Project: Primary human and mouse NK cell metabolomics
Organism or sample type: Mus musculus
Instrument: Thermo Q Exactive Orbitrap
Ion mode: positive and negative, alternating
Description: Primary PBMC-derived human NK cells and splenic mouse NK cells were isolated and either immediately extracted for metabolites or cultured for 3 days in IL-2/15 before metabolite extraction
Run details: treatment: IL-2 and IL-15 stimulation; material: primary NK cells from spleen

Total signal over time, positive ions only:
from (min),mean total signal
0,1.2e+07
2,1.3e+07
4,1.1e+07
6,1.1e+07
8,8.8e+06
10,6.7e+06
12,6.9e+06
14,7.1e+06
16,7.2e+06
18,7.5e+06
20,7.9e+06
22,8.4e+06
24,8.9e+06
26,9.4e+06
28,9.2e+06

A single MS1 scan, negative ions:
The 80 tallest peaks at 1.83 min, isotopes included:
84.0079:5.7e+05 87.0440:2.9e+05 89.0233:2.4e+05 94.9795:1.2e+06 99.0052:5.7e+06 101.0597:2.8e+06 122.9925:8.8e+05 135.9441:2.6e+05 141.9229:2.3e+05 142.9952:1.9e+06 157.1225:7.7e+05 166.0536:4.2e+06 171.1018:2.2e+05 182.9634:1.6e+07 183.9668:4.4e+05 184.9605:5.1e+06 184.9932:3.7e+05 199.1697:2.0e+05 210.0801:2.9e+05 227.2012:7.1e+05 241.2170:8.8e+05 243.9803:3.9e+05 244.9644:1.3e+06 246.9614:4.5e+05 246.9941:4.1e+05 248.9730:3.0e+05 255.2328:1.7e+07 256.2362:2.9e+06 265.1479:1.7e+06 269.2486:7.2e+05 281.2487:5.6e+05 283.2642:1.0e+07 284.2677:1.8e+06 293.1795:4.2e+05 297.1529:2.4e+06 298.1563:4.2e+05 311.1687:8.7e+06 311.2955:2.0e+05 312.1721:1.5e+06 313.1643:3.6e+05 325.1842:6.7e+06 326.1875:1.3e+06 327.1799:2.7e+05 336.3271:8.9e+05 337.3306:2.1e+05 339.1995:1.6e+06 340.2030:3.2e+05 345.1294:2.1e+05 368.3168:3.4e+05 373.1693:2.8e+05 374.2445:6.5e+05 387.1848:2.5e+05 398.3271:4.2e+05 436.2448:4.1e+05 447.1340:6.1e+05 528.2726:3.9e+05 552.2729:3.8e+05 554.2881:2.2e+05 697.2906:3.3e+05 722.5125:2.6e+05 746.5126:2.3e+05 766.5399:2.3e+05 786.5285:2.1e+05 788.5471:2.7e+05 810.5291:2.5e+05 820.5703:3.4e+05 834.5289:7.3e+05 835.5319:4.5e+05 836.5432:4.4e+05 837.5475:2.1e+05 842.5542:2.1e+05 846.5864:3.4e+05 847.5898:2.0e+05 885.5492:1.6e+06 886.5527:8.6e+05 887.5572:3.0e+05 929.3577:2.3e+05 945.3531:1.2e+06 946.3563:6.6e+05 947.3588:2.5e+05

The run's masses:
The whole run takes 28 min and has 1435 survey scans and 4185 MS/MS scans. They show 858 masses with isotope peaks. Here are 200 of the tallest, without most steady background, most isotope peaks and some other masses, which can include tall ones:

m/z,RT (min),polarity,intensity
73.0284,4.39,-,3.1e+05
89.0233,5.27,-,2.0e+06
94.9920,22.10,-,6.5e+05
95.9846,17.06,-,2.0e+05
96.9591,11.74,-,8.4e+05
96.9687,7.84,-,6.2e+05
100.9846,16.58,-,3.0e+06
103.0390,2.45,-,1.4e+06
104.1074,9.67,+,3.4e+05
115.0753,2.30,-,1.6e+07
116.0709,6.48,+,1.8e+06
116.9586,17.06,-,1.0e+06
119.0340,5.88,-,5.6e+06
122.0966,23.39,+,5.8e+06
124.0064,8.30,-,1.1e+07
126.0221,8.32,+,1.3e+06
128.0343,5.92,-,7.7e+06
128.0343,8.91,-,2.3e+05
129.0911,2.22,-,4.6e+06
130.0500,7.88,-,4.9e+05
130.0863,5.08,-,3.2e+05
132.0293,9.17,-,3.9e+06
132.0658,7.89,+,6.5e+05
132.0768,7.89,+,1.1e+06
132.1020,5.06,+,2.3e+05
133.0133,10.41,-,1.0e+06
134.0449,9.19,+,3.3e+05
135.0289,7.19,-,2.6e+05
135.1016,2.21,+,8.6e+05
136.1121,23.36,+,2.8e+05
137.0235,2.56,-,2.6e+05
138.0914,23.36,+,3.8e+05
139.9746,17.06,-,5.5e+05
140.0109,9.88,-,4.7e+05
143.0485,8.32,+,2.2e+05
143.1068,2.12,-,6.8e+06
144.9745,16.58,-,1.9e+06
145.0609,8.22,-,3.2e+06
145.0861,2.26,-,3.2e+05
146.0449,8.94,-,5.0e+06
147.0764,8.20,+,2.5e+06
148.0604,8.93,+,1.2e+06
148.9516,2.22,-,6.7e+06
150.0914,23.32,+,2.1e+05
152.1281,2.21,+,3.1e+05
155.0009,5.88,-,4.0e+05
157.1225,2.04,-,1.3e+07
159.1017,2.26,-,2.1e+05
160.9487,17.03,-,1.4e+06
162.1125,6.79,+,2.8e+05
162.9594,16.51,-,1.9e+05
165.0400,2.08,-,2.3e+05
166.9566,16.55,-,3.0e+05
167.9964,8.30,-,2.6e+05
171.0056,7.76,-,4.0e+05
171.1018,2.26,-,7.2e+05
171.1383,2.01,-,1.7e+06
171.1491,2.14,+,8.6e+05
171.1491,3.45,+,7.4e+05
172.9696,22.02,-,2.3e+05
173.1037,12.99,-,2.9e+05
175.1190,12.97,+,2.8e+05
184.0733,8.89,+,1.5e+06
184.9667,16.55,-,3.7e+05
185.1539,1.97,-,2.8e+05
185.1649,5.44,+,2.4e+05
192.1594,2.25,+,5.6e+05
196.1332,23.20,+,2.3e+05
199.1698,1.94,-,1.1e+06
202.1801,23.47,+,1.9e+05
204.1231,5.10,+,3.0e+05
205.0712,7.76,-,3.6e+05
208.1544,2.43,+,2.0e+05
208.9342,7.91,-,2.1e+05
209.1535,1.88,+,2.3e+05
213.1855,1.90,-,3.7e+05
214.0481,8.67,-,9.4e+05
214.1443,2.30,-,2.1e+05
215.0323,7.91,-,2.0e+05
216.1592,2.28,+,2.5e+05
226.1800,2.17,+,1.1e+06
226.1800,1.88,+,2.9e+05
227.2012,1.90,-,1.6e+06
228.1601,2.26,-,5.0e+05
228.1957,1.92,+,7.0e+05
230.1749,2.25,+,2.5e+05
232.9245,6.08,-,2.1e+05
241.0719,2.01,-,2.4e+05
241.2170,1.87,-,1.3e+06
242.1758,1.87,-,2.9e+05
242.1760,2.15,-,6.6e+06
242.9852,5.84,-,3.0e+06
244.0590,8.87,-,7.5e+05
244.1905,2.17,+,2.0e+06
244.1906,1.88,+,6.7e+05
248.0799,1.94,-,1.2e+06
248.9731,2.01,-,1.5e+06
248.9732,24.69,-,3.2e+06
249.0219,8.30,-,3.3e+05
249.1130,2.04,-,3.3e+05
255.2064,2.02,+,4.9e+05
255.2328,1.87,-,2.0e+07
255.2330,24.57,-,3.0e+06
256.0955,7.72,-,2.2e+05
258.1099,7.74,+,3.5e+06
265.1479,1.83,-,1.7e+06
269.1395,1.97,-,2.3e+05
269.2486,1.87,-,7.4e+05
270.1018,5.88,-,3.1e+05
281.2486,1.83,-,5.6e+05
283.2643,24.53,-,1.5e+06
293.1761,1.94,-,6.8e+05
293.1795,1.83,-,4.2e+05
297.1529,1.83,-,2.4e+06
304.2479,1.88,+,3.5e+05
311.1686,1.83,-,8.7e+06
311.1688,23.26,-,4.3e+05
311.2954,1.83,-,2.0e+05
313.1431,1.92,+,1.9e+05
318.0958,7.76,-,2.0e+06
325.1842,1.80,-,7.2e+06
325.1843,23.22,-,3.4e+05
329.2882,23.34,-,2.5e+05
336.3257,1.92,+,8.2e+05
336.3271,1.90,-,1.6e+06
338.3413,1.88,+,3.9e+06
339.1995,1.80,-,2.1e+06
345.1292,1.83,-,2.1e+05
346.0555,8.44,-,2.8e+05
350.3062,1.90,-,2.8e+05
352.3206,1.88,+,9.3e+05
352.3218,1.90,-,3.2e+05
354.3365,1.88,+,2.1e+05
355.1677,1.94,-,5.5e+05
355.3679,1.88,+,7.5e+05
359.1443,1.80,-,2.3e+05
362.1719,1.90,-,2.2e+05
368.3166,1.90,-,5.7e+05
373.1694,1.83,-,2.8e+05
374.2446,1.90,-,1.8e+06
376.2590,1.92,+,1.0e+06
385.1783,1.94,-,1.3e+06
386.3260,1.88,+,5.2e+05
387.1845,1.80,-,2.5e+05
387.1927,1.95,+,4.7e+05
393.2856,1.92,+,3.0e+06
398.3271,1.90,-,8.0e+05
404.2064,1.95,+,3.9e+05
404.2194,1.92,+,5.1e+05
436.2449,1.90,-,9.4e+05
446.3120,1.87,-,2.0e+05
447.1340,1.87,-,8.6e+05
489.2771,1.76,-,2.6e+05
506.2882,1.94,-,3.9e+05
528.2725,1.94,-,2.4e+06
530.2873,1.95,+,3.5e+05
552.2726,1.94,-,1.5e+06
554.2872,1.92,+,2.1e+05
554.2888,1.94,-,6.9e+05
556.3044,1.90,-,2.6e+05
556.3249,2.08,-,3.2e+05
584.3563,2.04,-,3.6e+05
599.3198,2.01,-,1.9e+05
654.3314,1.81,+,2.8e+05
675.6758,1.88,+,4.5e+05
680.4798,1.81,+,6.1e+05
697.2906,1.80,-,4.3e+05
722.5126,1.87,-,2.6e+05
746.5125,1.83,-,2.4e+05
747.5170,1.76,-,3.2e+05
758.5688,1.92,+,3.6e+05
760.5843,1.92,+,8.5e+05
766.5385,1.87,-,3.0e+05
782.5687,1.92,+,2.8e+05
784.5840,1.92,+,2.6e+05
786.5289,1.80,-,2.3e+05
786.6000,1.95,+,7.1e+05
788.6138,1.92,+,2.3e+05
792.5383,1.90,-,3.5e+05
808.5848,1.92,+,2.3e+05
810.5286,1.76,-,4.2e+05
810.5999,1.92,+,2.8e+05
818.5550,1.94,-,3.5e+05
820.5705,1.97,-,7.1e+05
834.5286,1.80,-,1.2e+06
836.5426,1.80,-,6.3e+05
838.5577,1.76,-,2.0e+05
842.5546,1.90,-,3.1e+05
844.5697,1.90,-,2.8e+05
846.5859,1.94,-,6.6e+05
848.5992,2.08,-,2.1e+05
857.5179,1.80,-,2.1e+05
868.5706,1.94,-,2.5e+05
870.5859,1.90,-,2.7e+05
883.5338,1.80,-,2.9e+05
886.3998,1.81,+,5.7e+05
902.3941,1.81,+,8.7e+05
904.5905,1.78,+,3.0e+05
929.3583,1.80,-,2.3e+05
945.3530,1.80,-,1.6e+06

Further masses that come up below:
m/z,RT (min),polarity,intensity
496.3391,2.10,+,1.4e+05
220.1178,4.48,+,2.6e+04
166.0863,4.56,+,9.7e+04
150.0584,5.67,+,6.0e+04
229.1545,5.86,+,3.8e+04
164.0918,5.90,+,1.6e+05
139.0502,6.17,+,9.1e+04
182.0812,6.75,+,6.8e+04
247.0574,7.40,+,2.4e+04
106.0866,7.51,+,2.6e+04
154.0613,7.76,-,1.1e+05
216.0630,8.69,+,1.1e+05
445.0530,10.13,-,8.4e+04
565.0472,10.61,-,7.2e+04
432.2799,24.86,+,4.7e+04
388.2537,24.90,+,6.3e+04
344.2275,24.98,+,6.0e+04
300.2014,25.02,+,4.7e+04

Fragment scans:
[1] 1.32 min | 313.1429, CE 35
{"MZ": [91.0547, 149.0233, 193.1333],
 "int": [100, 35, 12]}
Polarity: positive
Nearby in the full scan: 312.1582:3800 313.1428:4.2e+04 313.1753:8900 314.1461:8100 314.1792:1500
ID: Likely Benzyl butyl phthalate, CCCCOC(=O)c1ccccc1C(=O)OCc1ccccc1 or a close isomer (C19H20O4, [M+H]+). (p = 0.86).
Fragment ions:
- 91.0547 C7H7+
- 149.0233 C8H5O3+

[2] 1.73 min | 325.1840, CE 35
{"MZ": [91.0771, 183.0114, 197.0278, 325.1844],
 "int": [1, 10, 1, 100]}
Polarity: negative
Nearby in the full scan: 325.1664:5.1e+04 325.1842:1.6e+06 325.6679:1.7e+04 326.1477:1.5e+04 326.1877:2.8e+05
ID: [M-H]- of C18H30O3S; a weak lead is Dodecylbenzenesulfonic acid, CCCCCCCCCCCCc1ccc(S(=O)(=O)O)cc1 or something close to it. (p = 0.52).
Fragment ions:
- 91.0771 C4H11O2-
- 183.0114 C8H7O3S-
- 197.0278 C9H9O3S-
- 325.1844 C18H29O3S- precursor
Candidates for C18H30O3S [M-H]-, with the chance of each:
- Dodecylbenzenesulfonic acid, CCCCCCCCCCCCc1ccc(S(=O)(=O)O)cc1, p=0.48
- something else, p=0.52

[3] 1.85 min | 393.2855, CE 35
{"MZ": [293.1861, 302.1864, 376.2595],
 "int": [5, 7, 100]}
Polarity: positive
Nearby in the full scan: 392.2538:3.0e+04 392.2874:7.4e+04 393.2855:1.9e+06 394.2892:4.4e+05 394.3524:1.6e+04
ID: Tentatively CC(C)(C)C(=O)Nc1cc(NC(=O)C(C)(C)C)cc(NC(=O)C(C)(C)C)c1 (C21H33N3O3, [M+NH4]+). (p = 0.65).
Fragment ions:
- 293.1861 C16H25N2O3+
- 376.2595 C21H34N3O3+
Candidates for C21H33N3O3 [M+NH4]+, with the chance of each:
- CC(C)(C)C(=O)Nc1cc(NC(=O)C(C)(C)C)cc(NC(=O)C(C)(C)C)c1, p=0.65
- N-[3,5-bis(2-methylbutanoylamino)phenyl]-2-methylbutanamide, CCC(C)C(=O)Nc1cc(NC(=O)C(C)CC)cc(NC(=O)C(C)CC)c1, p=0.05
- something else, p=0.30

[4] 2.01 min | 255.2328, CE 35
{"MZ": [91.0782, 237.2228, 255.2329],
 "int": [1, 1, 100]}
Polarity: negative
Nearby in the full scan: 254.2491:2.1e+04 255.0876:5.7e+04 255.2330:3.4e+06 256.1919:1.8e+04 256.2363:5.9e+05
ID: [M-H]- of C16H32O2; a weak lead is Palmitic acid, CCCCCCCCCCCCCCCC(=O)O or something close to it. This scan alone may not settle the call. (p = 0.54).
Fragment ions:
- 91.0782 C4H11O2-
- 237.2228 C16H29O-
- 255.2329 C16H31O2- precursor
Candidates for C16H32O2 [M-H]-, with the chance of each:
- Palmitic acid, CCCCCCCCCCCCCCCC(=O)O, p=0.39
- 2,6,10-trimethyltridecanoic acid, CCCC(C)CCCC(C)CCCC(C)C(=O)O, p=0.03
- something else, p=0.58

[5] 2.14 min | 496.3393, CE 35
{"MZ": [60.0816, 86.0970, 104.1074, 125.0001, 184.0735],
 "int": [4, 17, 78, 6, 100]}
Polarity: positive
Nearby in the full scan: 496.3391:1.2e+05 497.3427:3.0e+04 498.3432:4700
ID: Lipid: LPC 16:0 (C24H50NO7P, [M+H]+). The spectrum gives chain length, not branching or attachment site.
Fragment ions:
- 86.0970 C5H12N+
- 104.1074 C5H14NO+
- 125.0001 C2H6O4P+
- 184.0735 C5H15NO4P+

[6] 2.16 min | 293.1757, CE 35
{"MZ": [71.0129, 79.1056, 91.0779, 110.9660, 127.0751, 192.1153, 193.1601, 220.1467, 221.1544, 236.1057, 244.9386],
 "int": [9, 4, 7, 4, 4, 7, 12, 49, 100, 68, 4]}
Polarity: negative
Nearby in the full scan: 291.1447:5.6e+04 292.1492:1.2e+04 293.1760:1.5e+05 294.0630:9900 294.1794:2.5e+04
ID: [M-H]- of C17H26O4; a weak lead is CC(C)(C)C1=CC(O)(CCC(=O)O)C=C(C(C)(C)C)C1=O or something close to it. (p = 0.51).
Fragment ions:
- 71.0129 C3H3O2-
- 91.0779 C4H11O2-
- 127.0751 C7H11O2-
- 193.1601 C13H21O-
- 221.1544 C14H21O2-
Candidates for C17H26O4 [M-H]-, with the chance of each:
- CC(C)(C)C1=CC(O)(CCC(=O)O)C=C(C(C)(C)C)C1=O, p=0.34
- 2-(3,5-ditert-butyl-4-hydroxyphenoxy)propanoic acid, CC(Oc1cc(C(C)(C)C)c(O)c(C(C)(C)C)c1)C(=O)O, p=0.10
- something else, p=0.56

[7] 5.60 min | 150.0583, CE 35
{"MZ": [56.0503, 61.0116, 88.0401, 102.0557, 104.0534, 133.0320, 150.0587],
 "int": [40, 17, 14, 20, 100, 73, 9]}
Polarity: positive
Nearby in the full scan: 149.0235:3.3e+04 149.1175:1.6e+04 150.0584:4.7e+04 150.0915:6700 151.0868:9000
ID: [M+H]+, C5H11NO2S, CSCCC(N)C(=O)O, Methionine [level 2].
Fragment ions:
- 56.0503 C3H6N+
- 61.0116 C2H5S+
- 102.0557 C4H8NO2+
- 104.0534 C4H10NS+
- 133.0320 C5H9O2S+
- 150.0587 C5H12NO2S+ precursor

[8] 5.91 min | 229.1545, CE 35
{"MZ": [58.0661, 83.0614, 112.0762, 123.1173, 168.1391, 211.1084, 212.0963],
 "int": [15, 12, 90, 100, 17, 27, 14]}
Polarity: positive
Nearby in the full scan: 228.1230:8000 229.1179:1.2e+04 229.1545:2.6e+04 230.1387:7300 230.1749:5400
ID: Tentatively CC1(C)CC(NC(=O)C(=O)O)CC(C)(C)N1 (C11H20N2O3, [M+H]+). (p = 0.52).
Fragment ions:
- 58.0661 C3H8N+
- 83.0614 C4H7N2+
- 112.0762 C6H10NO+
- 123.1173 C9H15+
- 168.1391 C10H18NO+
Candidates for C11H20N2O3 [M+H]+, with the chance of each:
- CC1(C)CC(NC(=O)C(=O)O)CC(C)(C)N1, p=0.52
- something else, p=0.48

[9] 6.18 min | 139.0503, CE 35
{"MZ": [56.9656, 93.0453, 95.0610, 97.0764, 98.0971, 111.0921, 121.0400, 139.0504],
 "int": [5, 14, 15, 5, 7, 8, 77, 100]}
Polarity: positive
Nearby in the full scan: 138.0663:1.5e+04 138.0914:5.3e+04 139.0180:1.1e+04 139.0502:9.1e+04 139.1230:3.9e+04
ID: Likely Urocanic acid, O=C(O)C=Cc1cnc[nH]1 or a close isomer (C6H6N2O2, [M+H]+). (p = 0.74).
Fragment ions:
- 93.0453 C5H5N2+
- 95.0610 C5H7N2+
- 121.0400 C6H5N2O+
- 139.0504 C6H7N2O2+ precursor
Candidates for C6H6N2O2 [M+H]+, with the chance of each:
- Urocanic acid, O=C(O)C=Cc1cnc[nH]1, p=0.40
- something else, p=0.60

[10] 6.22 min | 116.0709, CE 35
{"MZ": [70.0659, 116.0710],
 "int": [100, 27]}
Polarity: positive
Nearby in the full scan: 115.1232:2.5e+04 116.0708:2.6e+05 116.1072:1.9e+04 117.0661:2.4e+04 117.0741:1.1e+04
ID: [M+H]+ of C5H9NO2, probably Proline, O=C(O)C1CCCN1. (p = 0.89). Class: Carboxylic acids and derivatives. This scan alone may not settle the call.
Fragment ions:
- 70.0659 C4H8N+ pyrrolinium (proline/pyrrolidine immonium)
- 116.0710 C5H10NO2+ precursor
Candidates for C5H9NO2 [M+H]+, with the chance of each:
- Proline, O=C(O)C1CCCN1, p=0.89
- something else, p=0.11

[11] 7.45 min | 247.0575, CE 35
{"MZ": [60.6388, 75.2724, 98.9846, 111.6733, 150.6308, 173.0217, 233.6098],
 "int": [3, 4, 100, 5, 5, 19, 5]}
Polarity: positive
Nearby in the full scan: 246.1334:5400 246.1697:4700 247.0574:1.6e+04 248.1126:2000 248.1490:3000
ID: [M+H]+ of C6H15O8P, probably glycero-3-phospho-(1'-glycerol), O=P(O)(OCC(O)CO)OCC(O)CO. (p = 0.72).
Fragment ions:
- 98.9846 H4O4P+
- 173.0217 C3H10O6P+
Candidates for C6H15O8P [M+H]+, with the chance of each:
- glycero-3-phospho-(1'-glycerol), O=P(O)(OCC(O)CO)OCC(O)CO, p=0.72
- O=P(O)(OCC(O)CO)OC(CO)CO, p=0.04
- something else, p=0.24

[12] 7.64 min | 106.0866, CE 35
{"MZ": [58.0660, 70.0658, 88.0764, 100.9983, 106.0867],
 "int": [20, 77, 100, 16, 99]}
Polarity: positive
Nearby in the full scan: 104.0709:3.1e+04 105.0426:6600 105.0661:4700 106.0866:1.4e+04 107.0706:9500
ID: C4H11NO2, seen as [M+H]+; assigned to Diethanolamine, OCCNCCO. (p = 0.90).
Fragment ions:
- 58.0660 C3H8N+
- 70.0658 C4H8N+
- 88.0764 C4H10NO+
- 106.0867 C4H12NO2+ precursor
Candidates for C4H11NO2 [M+H]+, with the chance of each:
- Diethanolamine, OCCNCCO, p=0.90
- something else, p=0.10

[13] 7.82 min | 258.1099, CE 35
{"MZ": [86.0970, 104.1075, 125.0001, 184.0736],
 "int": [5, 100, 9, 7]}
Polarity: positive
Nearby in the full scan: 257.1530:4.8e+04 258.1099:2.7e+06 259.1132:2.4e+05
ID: [M]+ of Glycero-3-phosphocholine (C8H21NO6P); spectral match. C[N+](C)(C)CCOP(=O)(O)OCC(O)CO.
Fragment ions:
- 86.0970 C5H12N+
- 104.1075 C5H14NO+
- 125.0001 C2H6O4P+
- 184.0736 C5H15NO4P+

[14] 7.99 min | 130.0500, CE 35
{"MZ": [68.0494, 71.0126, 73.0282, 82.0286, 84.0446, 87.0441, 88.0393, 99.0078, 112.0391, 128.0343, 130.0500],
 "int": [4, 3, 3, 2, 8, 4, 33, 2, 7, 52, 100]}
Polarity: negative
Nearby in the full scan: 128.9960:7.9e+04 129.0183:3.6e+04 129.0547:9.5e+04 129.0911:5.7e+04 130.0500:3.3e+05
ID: C5H9NO3, [M-H]-: 4-hydroxyproline or an isomer (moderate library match). O=C(O)C1CC(O)CN1.
Fragment ions:
- 68.0494 C4H6N-
- 71.0126 C3H3O2-
- 73.0282 C3H5O2-
- 82.0286 C4H4NO-
- 84.0446 C4H6NO-
- 112.0391 C5H6NO2-
- 130.0500 C5H8NO3- precursor

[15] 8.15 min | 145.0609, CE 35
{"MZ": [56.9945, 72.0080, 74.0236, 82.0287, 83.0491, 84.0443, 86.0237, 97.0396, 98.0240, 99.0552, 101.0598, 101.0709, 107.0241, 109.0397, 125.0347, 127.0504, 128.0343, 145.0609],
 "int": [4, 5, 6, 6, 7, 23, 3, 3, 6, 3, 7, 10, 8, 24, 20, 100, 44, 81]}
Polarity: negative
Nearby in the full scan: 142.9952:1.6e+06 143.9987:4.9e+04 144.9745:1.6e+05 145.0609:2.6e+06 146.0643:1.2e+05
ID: Tentatively Glutamine, NC(=O)CCC(N)C(=O)O (C5H10N2O3, [M-H]-). (p = 0.55).
Fragment ions:
- 72.0080 C2H2NO2-
- 74.0236 C2H4NO2-
- 82.0287 C4H4NO-
- 84.0443 C4H6NO-
- 98.0240 C4H4NO2-
- 101.0709 C4H9N2O-
- 109.0397 C5H5N2O-
- 127.0504 C5H7N2O2-
- 128.0343 C5H6NO3-
- 145.0609 C5H9N2O3- precursor
Candidates for C5H10N2O3 [M-H]-, with the chance of each:
- Glutamine, NC(=O)CCC(N)C(=O)O, p=0.55
- something else, p=0.45

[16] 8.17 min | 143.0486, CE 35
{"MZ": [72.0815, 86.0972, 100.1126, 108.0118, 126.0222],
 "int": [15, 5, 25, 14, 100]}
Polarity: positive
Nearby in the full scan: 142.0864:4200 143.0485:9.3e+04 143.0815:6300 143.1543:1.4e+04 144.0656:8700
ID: [M+NH4]+ of C2H7NO3S, probably Taurine, NCCS(=O)(=O)O. (p = 0.74).
Fragment ions:
- 108.0118 C2H6NO2S+
- 126.0222 C2H8NO3S+
Candidates for C2H7NO3S [M+NH4]+, with the chance of each:
- Taurine, NCCS(=O)(=O)O, p=0.74
- something else, p=0.26

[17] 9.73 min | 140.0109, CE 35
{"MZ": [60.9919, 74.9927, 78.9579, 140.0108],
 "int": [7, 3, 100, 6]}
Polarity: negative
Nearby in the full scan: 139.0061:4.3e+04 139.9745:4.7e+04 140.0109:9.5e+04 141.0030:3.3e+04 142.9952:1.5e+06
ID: [M-H]- of C2H8NO4P, probably Ethanolamine phosphate, NCCOP(=O)(O)O. (p = 0.82). Class: Organic phosphoric acids and derivatives. This scan alone may not settle the call.
Fragment ions:
- 78.9579 O3P- metaphosphate
- 140.0108 C2H7NO4P- precursor
Candidates for C2H8NO4P [M-H]-, with the chance of each:
- Ethanolamine phosphate, NCCOP(=O)(O)O, p=0.82
- something else, p=0.18

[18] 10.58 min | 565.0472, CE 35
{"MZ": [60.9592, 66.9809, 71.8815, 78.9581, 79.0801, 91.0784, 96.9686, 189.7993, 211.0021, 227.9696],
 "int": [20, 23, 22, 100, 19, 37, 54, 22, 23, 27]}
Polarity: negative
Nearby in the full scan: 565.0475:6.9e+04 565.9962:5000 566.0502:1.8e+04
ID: [M-H]- of C15H24N2O17P2; a weak lead is Uridine diphosphate glucose, O=c1nc(O)ccn1C1OC(COP(=O)(O)OP(=O)(O)OC2OC(CO)C(O)C(O)C2O)C(O)C1O or something close to it. (p = 0.69).
Fragment ions:
- 78.9581 O3P-
- 91.0784 C4H11O2-
- 96.9686 H2O4P-
Candidates for C15H24N2O17P2 [M-H]-, with the chance of each:
- Uridine diphosphate glucose, O=c1nc(O)ccn1C1OC(COP(=O)(O)OP(=O)(O)OC2OC(CO)C(O)C(O)C2O)C(O)C1O, p=0.43
- O=CC(O)C(O)C(O)C(CO)OP(=O)(OCC1OC(n2ccc(=O)[nH]c2=O)C(O)C1O)OP(=O)(O)O, p=0.12
- O=c1ccn(C2OC(COP(=O)(OC3OC(CO)C(O)C(O)C3O)OP(=O)(O)O)C(O)C2O)c(=O)[nH]1, p=0.06
- O=c1ccn(C2OC(COP(=O)(O)OP(=O)(O)OCC3OC(O)C(O)C(O)C3O)C(O)C2O)c(=O)[nH]1, p=0.04
- something else, p=0.35

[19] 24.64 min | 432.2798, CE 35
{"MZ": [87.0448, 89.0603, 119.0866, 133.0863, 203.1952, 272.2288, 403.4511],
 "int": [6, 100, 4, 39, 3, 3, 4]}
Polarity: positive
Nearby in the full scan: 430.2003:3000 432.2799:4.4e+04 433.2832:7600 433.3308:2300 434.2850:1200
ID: [M+NH4]+ of C18H38O10, probably Nonaethylene glycol, OCCOCCOCCOCCOCCOCCOCCOCCOCCO. (p = 0.85). Class: Organooxygen compounds.
Fragment ions:
- 87.0448 C4H7O2+
- 89.0603 C4H9O2+ (*CCOCCO)
- 119.0866 C9H11+
- 133.0863 C6H13O3+ (*CCOCCOCCO)
Candidates for C18H38O10 [M+NH4]+, with the chance of each:
- Nonaethylene glycol, OCCOCCOCCOCCOCCOCCOCCOCCOCCO, p=0.85
- something else, p=0.15

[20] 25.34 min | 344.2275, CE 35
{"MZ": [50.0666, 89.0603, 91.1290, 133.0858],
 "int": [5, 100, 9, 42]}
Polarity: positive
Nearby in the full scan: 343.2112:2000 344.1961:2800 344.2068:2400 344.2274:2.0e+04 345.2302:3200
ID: C14H30O8, seen as [M+NH4]+; assigned to heptaethylene glycol, OCCOCCOCCOCCOCCOCCOCCO. (p = 0.97).
Fragment ions:
- 89.0603 C4H9O2+ (*CCOCCO)
- 133.0858 C6H13O3+ (*CCOCCOCCO)
Candidates for C14H30O8 [M+NH4]+, with the chance of each:
- heptaethylene glycol, OCCOCCOCCOCCOCCOCCOCCO, p=0.97
- something else, p=0.03

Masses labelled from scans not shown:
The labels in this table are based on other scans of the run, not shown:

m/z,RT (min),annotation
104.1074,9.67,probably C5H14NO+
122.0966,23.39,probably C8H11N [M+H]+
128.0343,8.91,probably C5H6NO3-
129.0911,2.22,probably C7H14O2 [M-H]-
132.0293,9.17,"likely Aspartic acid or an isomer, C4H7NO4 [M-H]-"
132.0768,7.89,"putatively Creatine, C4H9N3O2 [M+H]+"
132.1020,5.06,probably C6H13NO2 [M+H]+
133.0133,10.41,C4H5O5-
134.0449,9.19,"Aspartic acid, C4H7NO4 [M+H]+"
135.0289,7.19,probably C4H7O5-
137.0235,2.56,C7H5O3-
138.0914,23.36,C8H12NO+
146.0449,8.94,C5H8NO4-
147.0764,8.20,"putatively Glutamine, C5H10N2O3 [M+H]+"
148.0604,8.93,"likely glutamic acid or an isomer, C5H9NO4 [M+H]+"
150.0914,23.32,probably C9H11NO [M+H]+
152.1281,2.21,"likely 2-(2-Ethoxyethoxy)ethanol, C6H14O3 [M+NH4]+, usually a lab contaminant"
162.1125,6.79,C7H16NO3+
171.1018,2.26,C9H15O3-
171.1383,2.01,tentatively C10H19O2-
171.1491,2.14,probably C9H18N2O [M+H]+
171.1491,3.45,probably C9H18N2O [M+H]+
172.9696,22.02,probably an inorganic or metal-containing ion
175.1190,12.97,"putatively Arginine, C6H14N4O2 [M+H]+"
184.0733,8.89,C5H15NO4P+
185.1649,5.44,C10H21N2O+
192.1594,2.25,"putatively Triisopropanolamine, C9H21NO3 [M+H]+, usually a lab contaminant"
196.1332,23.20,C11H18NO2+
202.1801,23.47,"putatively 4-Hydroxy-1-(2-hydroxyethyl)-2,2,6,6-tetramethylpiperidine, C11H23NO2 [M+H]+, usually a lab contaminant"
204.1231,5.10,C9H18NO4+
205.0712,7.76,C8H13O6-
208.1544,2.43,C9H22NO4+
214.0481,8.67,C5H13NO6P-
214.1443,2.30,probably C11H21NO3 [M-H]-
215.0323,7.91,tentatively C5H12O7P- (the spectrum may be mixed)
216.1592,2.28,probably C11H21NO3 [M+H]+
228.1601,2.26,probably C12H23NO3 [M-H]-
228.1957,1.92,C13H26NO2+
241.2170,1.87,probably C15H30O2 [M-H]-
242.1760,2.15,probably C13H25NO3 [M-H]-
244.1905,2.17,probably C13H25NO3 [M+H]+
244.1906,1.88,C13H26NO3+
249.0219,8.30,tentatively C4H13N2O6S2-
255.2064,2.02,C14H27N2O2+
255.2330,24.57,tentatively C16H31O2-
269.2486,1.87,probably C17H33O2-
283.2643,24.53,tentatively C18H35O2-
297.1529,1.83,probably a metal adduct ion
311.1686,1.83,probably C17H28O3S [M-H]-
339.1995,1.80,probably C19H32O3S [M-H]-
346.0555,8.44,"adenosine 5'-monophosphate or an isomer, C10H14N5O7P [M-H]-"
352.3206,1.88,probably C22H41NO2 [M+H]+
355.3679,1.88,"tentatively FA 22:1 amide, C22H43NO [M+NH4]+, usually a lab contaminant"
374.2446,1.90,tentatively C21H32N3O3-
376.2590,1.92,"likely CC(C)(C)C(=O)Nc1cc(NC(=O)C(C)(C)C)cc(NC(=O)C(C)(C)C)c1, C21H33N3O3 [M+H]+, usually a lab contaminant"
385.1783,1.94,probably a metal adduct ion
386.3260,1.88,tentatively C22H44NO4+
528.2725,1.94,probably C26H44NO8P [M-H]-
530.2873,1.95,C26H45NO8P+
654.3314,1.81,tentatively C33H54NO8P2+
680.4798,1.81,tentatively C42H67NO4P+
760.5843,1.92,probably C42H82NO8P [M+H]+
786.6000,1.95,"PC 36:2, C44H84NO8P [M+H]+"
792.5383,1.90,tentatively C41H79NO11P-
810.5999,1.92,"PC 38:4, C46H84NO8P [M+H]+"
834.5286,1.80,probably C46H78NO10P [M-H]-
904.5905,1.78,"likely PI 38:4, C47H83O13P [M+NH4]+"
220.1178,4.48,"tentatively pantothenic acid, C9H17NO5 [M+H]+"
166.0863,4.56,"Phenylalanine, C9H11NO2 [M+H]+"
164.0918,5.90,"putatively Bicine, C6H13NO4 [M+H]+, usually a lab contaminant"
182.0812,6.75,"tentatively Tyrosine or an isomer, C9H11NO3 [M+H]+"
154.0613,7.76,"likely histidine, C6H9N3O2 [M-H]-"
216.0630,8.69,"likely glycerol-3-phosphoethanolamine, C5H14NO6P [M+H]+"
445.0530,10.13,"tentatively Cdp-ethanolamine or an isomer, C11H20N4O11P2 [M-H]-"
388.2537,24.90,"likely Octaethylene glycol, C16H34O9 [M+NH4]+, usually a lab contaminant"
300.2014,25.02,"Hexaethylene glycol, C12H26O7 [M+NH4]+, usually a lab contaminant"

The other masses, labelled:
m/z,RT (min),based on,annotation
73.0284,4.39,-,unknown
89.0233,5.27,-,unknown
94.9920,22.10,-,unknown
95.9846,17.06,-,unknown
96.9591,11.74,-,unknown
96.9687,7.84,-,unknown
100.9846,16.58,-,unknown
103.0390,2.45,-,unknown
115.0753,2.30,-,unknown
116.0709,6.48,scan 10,"likely Proline, C5H9NO2 [M+H]+"
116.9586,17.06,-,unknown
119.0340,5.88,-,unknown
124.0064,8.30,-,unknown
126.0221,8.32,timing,probably [M+H]+ of the molecule that gives 143.0485 (likely Taurine)
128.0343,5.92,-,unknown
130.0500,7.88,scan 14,"tentatively 4-hydroxyproline or an isomer, C5H9NO3 [M-H]-"
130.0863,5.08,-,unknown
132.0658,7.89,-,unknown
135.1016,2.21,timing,"probably [M+H]+ of the molecule that gives 152.1281 (likely 2-(2-Ethoxyethoxy)ethanol), usually a lab contaminant"
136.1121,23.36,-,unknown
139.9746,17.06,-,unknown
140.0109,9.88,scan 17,"likely Ethanolamine phosphate, C2H8NO4P [M-H]-"
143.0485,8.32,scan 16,"likely Taurine, C2H7NO3S [M+NH4]+"
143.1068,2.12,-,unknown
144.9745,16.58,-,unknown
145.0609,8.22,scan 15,"tentatively Glutamine, C5H10N2O3 [M-H]-"
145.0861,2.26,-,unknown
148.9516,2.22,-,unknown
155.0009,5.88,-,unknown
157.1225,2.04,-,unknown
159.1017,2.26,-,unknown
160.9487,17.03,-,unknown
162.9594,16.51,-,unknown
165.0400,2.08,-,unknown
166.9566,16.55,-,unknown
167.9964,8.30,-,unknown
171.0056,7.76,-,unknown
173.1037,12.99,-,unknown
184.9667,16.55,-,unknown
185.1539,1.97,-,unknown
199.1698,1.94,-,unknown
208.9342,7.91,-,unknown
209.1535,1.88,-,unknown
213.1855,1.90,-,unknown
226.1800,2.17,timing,probably [M+H-H2O]+ of the molecule that gives 244.1905 (C13H25NO3)
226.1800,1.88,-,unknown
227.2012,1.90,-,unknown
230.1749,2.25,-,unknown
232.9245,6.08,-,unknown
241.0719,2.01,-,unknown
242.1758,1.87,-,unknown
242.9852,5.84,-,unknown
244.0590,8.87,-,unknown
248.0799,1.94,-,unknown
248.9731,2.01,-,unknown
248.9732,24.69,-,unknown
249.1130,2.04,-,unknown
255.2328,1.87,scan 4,"tentatively Palmitic acid or an isomer, C16H32O2 [M-H]-"
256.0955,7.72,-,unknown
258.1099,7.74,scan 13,"putatively Glycero-3-phosphocholine, C8H21NO6P [M]+"
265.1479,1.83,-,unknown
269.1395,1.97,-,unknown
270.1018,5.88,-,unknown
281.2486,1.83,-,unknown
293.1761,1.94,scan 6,"tentatively CC(C)(C)C1=CC(O)(CCC(=O)O)C=C(C(C)(C)C)C1=O or an isomer, C17H26O4 [M-H]-, usually a lab contaminant"
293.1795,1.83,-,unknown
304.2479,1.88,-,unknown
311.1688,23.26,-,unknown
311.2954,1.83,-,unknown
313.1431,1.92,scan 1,"likely Benzyl butyl phthalate or an isomer, C19H20O4 [M+H]+, usually a lab contaminant"
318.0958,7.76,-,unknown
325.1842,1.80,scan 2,"tentatively Dodecylbenzenesulfonic acid or an isomer, C18H30O3S [M-H]-, usually a lab contaminant"
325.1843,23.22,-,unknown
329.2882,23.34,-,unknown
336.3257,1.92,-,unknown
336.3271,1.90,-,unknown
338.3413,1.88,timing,"probably [M+H]+ of the molecule that gives 355.3679 (tentatively FA 22:1 amide), usually a lab contaminant"
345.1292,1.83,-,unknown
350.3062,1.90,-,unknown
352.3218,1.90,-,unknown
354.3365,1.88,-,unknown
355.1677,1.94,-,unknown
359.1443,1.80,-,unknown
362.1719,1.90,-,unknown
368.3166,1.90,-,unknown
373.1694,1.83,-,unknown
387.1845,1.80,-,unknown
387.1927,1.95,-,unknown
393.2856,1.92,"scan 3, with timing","probably [M+NH4]+ of the molecule that gives 376.2590 (C21H33N3O3), usually a lab contaminant"
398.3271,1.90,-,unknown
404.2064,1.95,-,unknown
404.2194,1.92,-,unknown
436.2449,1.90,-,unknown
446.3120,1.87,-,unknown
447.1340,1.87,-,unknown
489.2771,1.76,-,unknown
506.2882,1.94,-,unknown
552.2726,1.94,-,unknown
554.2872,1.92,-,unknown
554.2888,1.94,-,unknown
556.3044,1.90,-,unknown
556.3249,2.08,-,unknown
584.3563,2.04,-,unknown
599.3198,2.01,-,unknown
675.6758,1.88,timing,"probably [2M+H]+ of the molecule that gives 355.3679 (tentatively FA 22:1 amide), usually a lab contaminant"
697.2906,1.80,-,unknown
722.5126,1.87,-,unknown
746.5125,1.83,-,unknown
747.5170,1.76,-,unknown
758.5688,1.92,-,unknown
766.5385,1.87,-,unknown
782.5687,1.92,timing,probably [M+Na]+ of the molecule that gives 760.5843 (C42H82NO8P)
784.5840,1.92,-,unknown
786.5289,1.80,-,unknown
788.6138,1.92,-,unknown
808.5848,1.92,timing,probably [M+Na]+ of the molecule that gives 786.6000 (PC 36:2)
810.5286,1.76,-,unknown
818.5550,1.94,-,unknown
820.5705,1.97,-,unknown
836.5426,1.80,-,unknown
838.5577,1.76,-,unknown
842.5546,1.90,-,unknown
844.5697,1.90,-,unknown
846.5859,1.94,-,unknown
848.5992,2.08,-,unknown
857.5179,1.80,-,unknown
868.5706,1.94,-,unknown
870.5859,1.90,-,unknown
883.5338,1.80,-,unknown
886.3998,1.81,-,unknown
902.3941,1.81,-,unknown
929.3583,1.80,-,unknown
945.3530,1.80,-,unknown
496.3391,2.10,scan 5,"LPC 16:0, C24H50NO7P [M+H]+"
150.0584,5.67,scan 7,"putatively Methionine, C5H11NO2S [M+H]+"
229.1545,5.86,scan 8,"tentatively CC1(C)CC(NC(=O)C(=O)O)CC(C)(C)N1, C11H20N2O3 [M+H]+, usually a lab contaminant"
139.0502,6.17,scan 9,"likely Urocanic acid or an isomer, C6H6N2O2 [M+H]+"
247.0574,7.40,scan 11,"likely glycero-3-phospho-(1'-glycerol), C6H15O8P [M+H]+"
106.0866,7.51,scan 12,"Diethanolamine, C4H11NO2 [M+H]+, usually a lab contaminant"
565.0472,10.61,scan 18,"tentatively Uridine diphosphate glucose or an isomer, C15H24N2O17P2 [M-H]-"
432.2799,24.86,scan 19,"likely Nonaethylene glycol, C18H38O10 [M+NH4]+, usually a lab contaminant"
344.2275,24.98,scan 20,"heptaethylene glycol, C14H30O8 [M+NH4]+, usually a lab contaminant"

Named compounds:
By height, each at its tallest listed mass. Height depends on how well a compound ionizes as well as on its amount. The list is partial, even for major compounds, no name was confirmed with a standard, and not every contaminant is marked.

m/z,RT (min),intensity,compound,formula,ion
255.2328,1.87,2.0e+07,tentatively Palmitic acid or an isomer,C16H32O2,[M-H]-
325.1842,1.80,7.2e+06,"tentatively Dodecylbenzenesulfonic acid or an isomer, usually a lab contaminant",C18H30O3S,[M-H]-
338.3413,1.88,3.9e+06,"tentatively FA 22:1 amide, usually a lab contaminant",C22H43NO,probably [M+H]+
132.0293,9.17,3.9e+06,likely Aspartic acid or an isomer,C4H7NO4,[M-H]-
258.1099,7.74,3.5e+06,putatively Glycero-3-phosphocholine,C8H21NO6P,[M]+
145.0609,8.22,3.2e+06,tentatively Glutamine,C5H10N2O3,[M-H]-
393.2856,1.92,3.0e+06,"likely CC(C)(C)C(=O)Nc1cc(NC(=O)C(C)(C)C)cc(NC(=O)C(C)(C)C)c1, usually a lab contaminant",C21H33N3O3,probably [M+NH4]+
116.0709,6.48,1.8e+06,likely Proline,C5H9NO2,[M+H]+
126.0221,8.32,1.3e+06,likely Taurine,C2H7NO3S,probably [M+H]+
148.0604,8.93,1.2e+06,likely glutamic acid or an isomer,C5H9NO4,[M+H]+
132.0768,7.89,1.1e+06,putatively Creatine,C4H9N3O2,[M+H]+
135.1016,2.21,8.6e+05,"likely 2-(2-Ethoxyethoxy)ethanol, usually a lab contaminant",C6H14O3,probably [M+H]+
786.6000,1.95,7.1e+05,PC 36:2,C44H84NO8P,[M+H]+
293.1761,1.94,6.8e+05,"tentatively CC(C)(C)C1=CC(O)(CCC(=O)O)C=C(C(C)(C)C)C1=O or an isomer, usually a lab contaminant",C17H26O4,[M-H]-
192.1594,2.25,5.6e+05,"putatively Triisopropanolamine, usually a lab contaminant",C9H21NO3,[M+H]+
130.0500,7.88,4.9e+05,tentatively 4-hydroxyproline or an isomer,C5H9NO3,[M-H]-
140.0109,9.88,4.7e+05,likely Ethanolamine phosphate,C2H8NO4P,[M-H]-
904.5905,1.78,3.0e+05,likely PI 38:4,C47H83O13P,[M+NH4]+
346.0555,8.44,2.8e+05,adenosine 5'-monophosphate or an isomer,C10H14N5O7P,[M-H]-
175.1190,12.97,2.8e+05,putatively Arginine,C6H14N4O2,[M+H]+
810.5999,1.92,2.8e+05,PC 38:4,C46H84NO8P,[M+H]+
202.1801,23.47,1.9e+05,"putatively 4-Hydroxy-1-(2-hydroxyethyl)-2,2,6,6-tetramethylpiperidine, usually a lab contaminant",C11H23NO2,[M+H]+
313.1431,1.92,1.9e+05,"likely Benzyl butyl phthalate or an isomer, usually a lab contaminant",C19H20O4,[M+H]+
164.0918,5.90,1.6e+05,"putatively Bicine, usually a lab contaminant",C6H13NO4,[M+H]+
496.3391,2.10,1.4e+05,LPC 16:0,C24H50NO7P,[M+H]+
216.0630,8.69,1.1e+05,likely glycerol-3-phosphoethanolamine,C5H14NO6P,[M+H]+
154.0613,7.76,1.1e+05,likely histidine,C6H9N3O2,[M-H]-
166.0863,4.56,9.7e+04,Phenylalanine,C9H11NO2,[M+H]+
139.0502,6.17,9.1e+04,likely Urocanic acid or an isomer,C6H6N2O2,[M+H]+
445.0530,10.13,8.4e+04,tentatively Cdp-ethanolamine or an isomer,C11H20N4O11P2,[M-H]-
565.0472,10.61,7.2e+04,tentatively Uridine diphosphate glucose or an isomer,C15H24N2O17P2,[M-H]-
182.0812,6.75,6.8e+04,tentatively Tyrosine or an isomer,C9H11NO3,[M+H]+
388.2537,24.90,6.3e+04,"likely Octaethylene glycol, usually a lab contaminant",C16H34O9,[M+NH4]+
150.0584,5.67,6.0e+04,putatively Methionine,C5H11NO2S,[M+H]+
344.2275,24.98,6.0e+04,"heptaethylene glycol, usually a lab contaminant",C14H30O8,[M+NH4]+
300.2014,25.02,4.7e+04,"Hexaethylene glycol, usually a lab contaminant",C12H26O7,[M+NH4]+
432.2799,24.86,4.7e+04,"likely Nonaethylene glycol, usually a lab contaminant",C18H38O10,[M+NH4]+
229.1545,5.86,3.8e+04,"tentatively CC1(C)CC(NC(=O)C(=O)O)CC(C)(C)N1, usually a lab contaminant",C11H20N2O3,[M+H]+
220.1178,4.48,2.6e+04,tentatively pantothenic acid,C9H17NO5,[M+H]+
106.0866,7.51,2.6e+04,"Diethanolamine, usually a lab contaminant",C4H11NO2,[M+H]+
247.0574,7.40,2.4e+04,likely glycero-3-phospho-(1'-glycerol),C6H15O8P,[M+H]+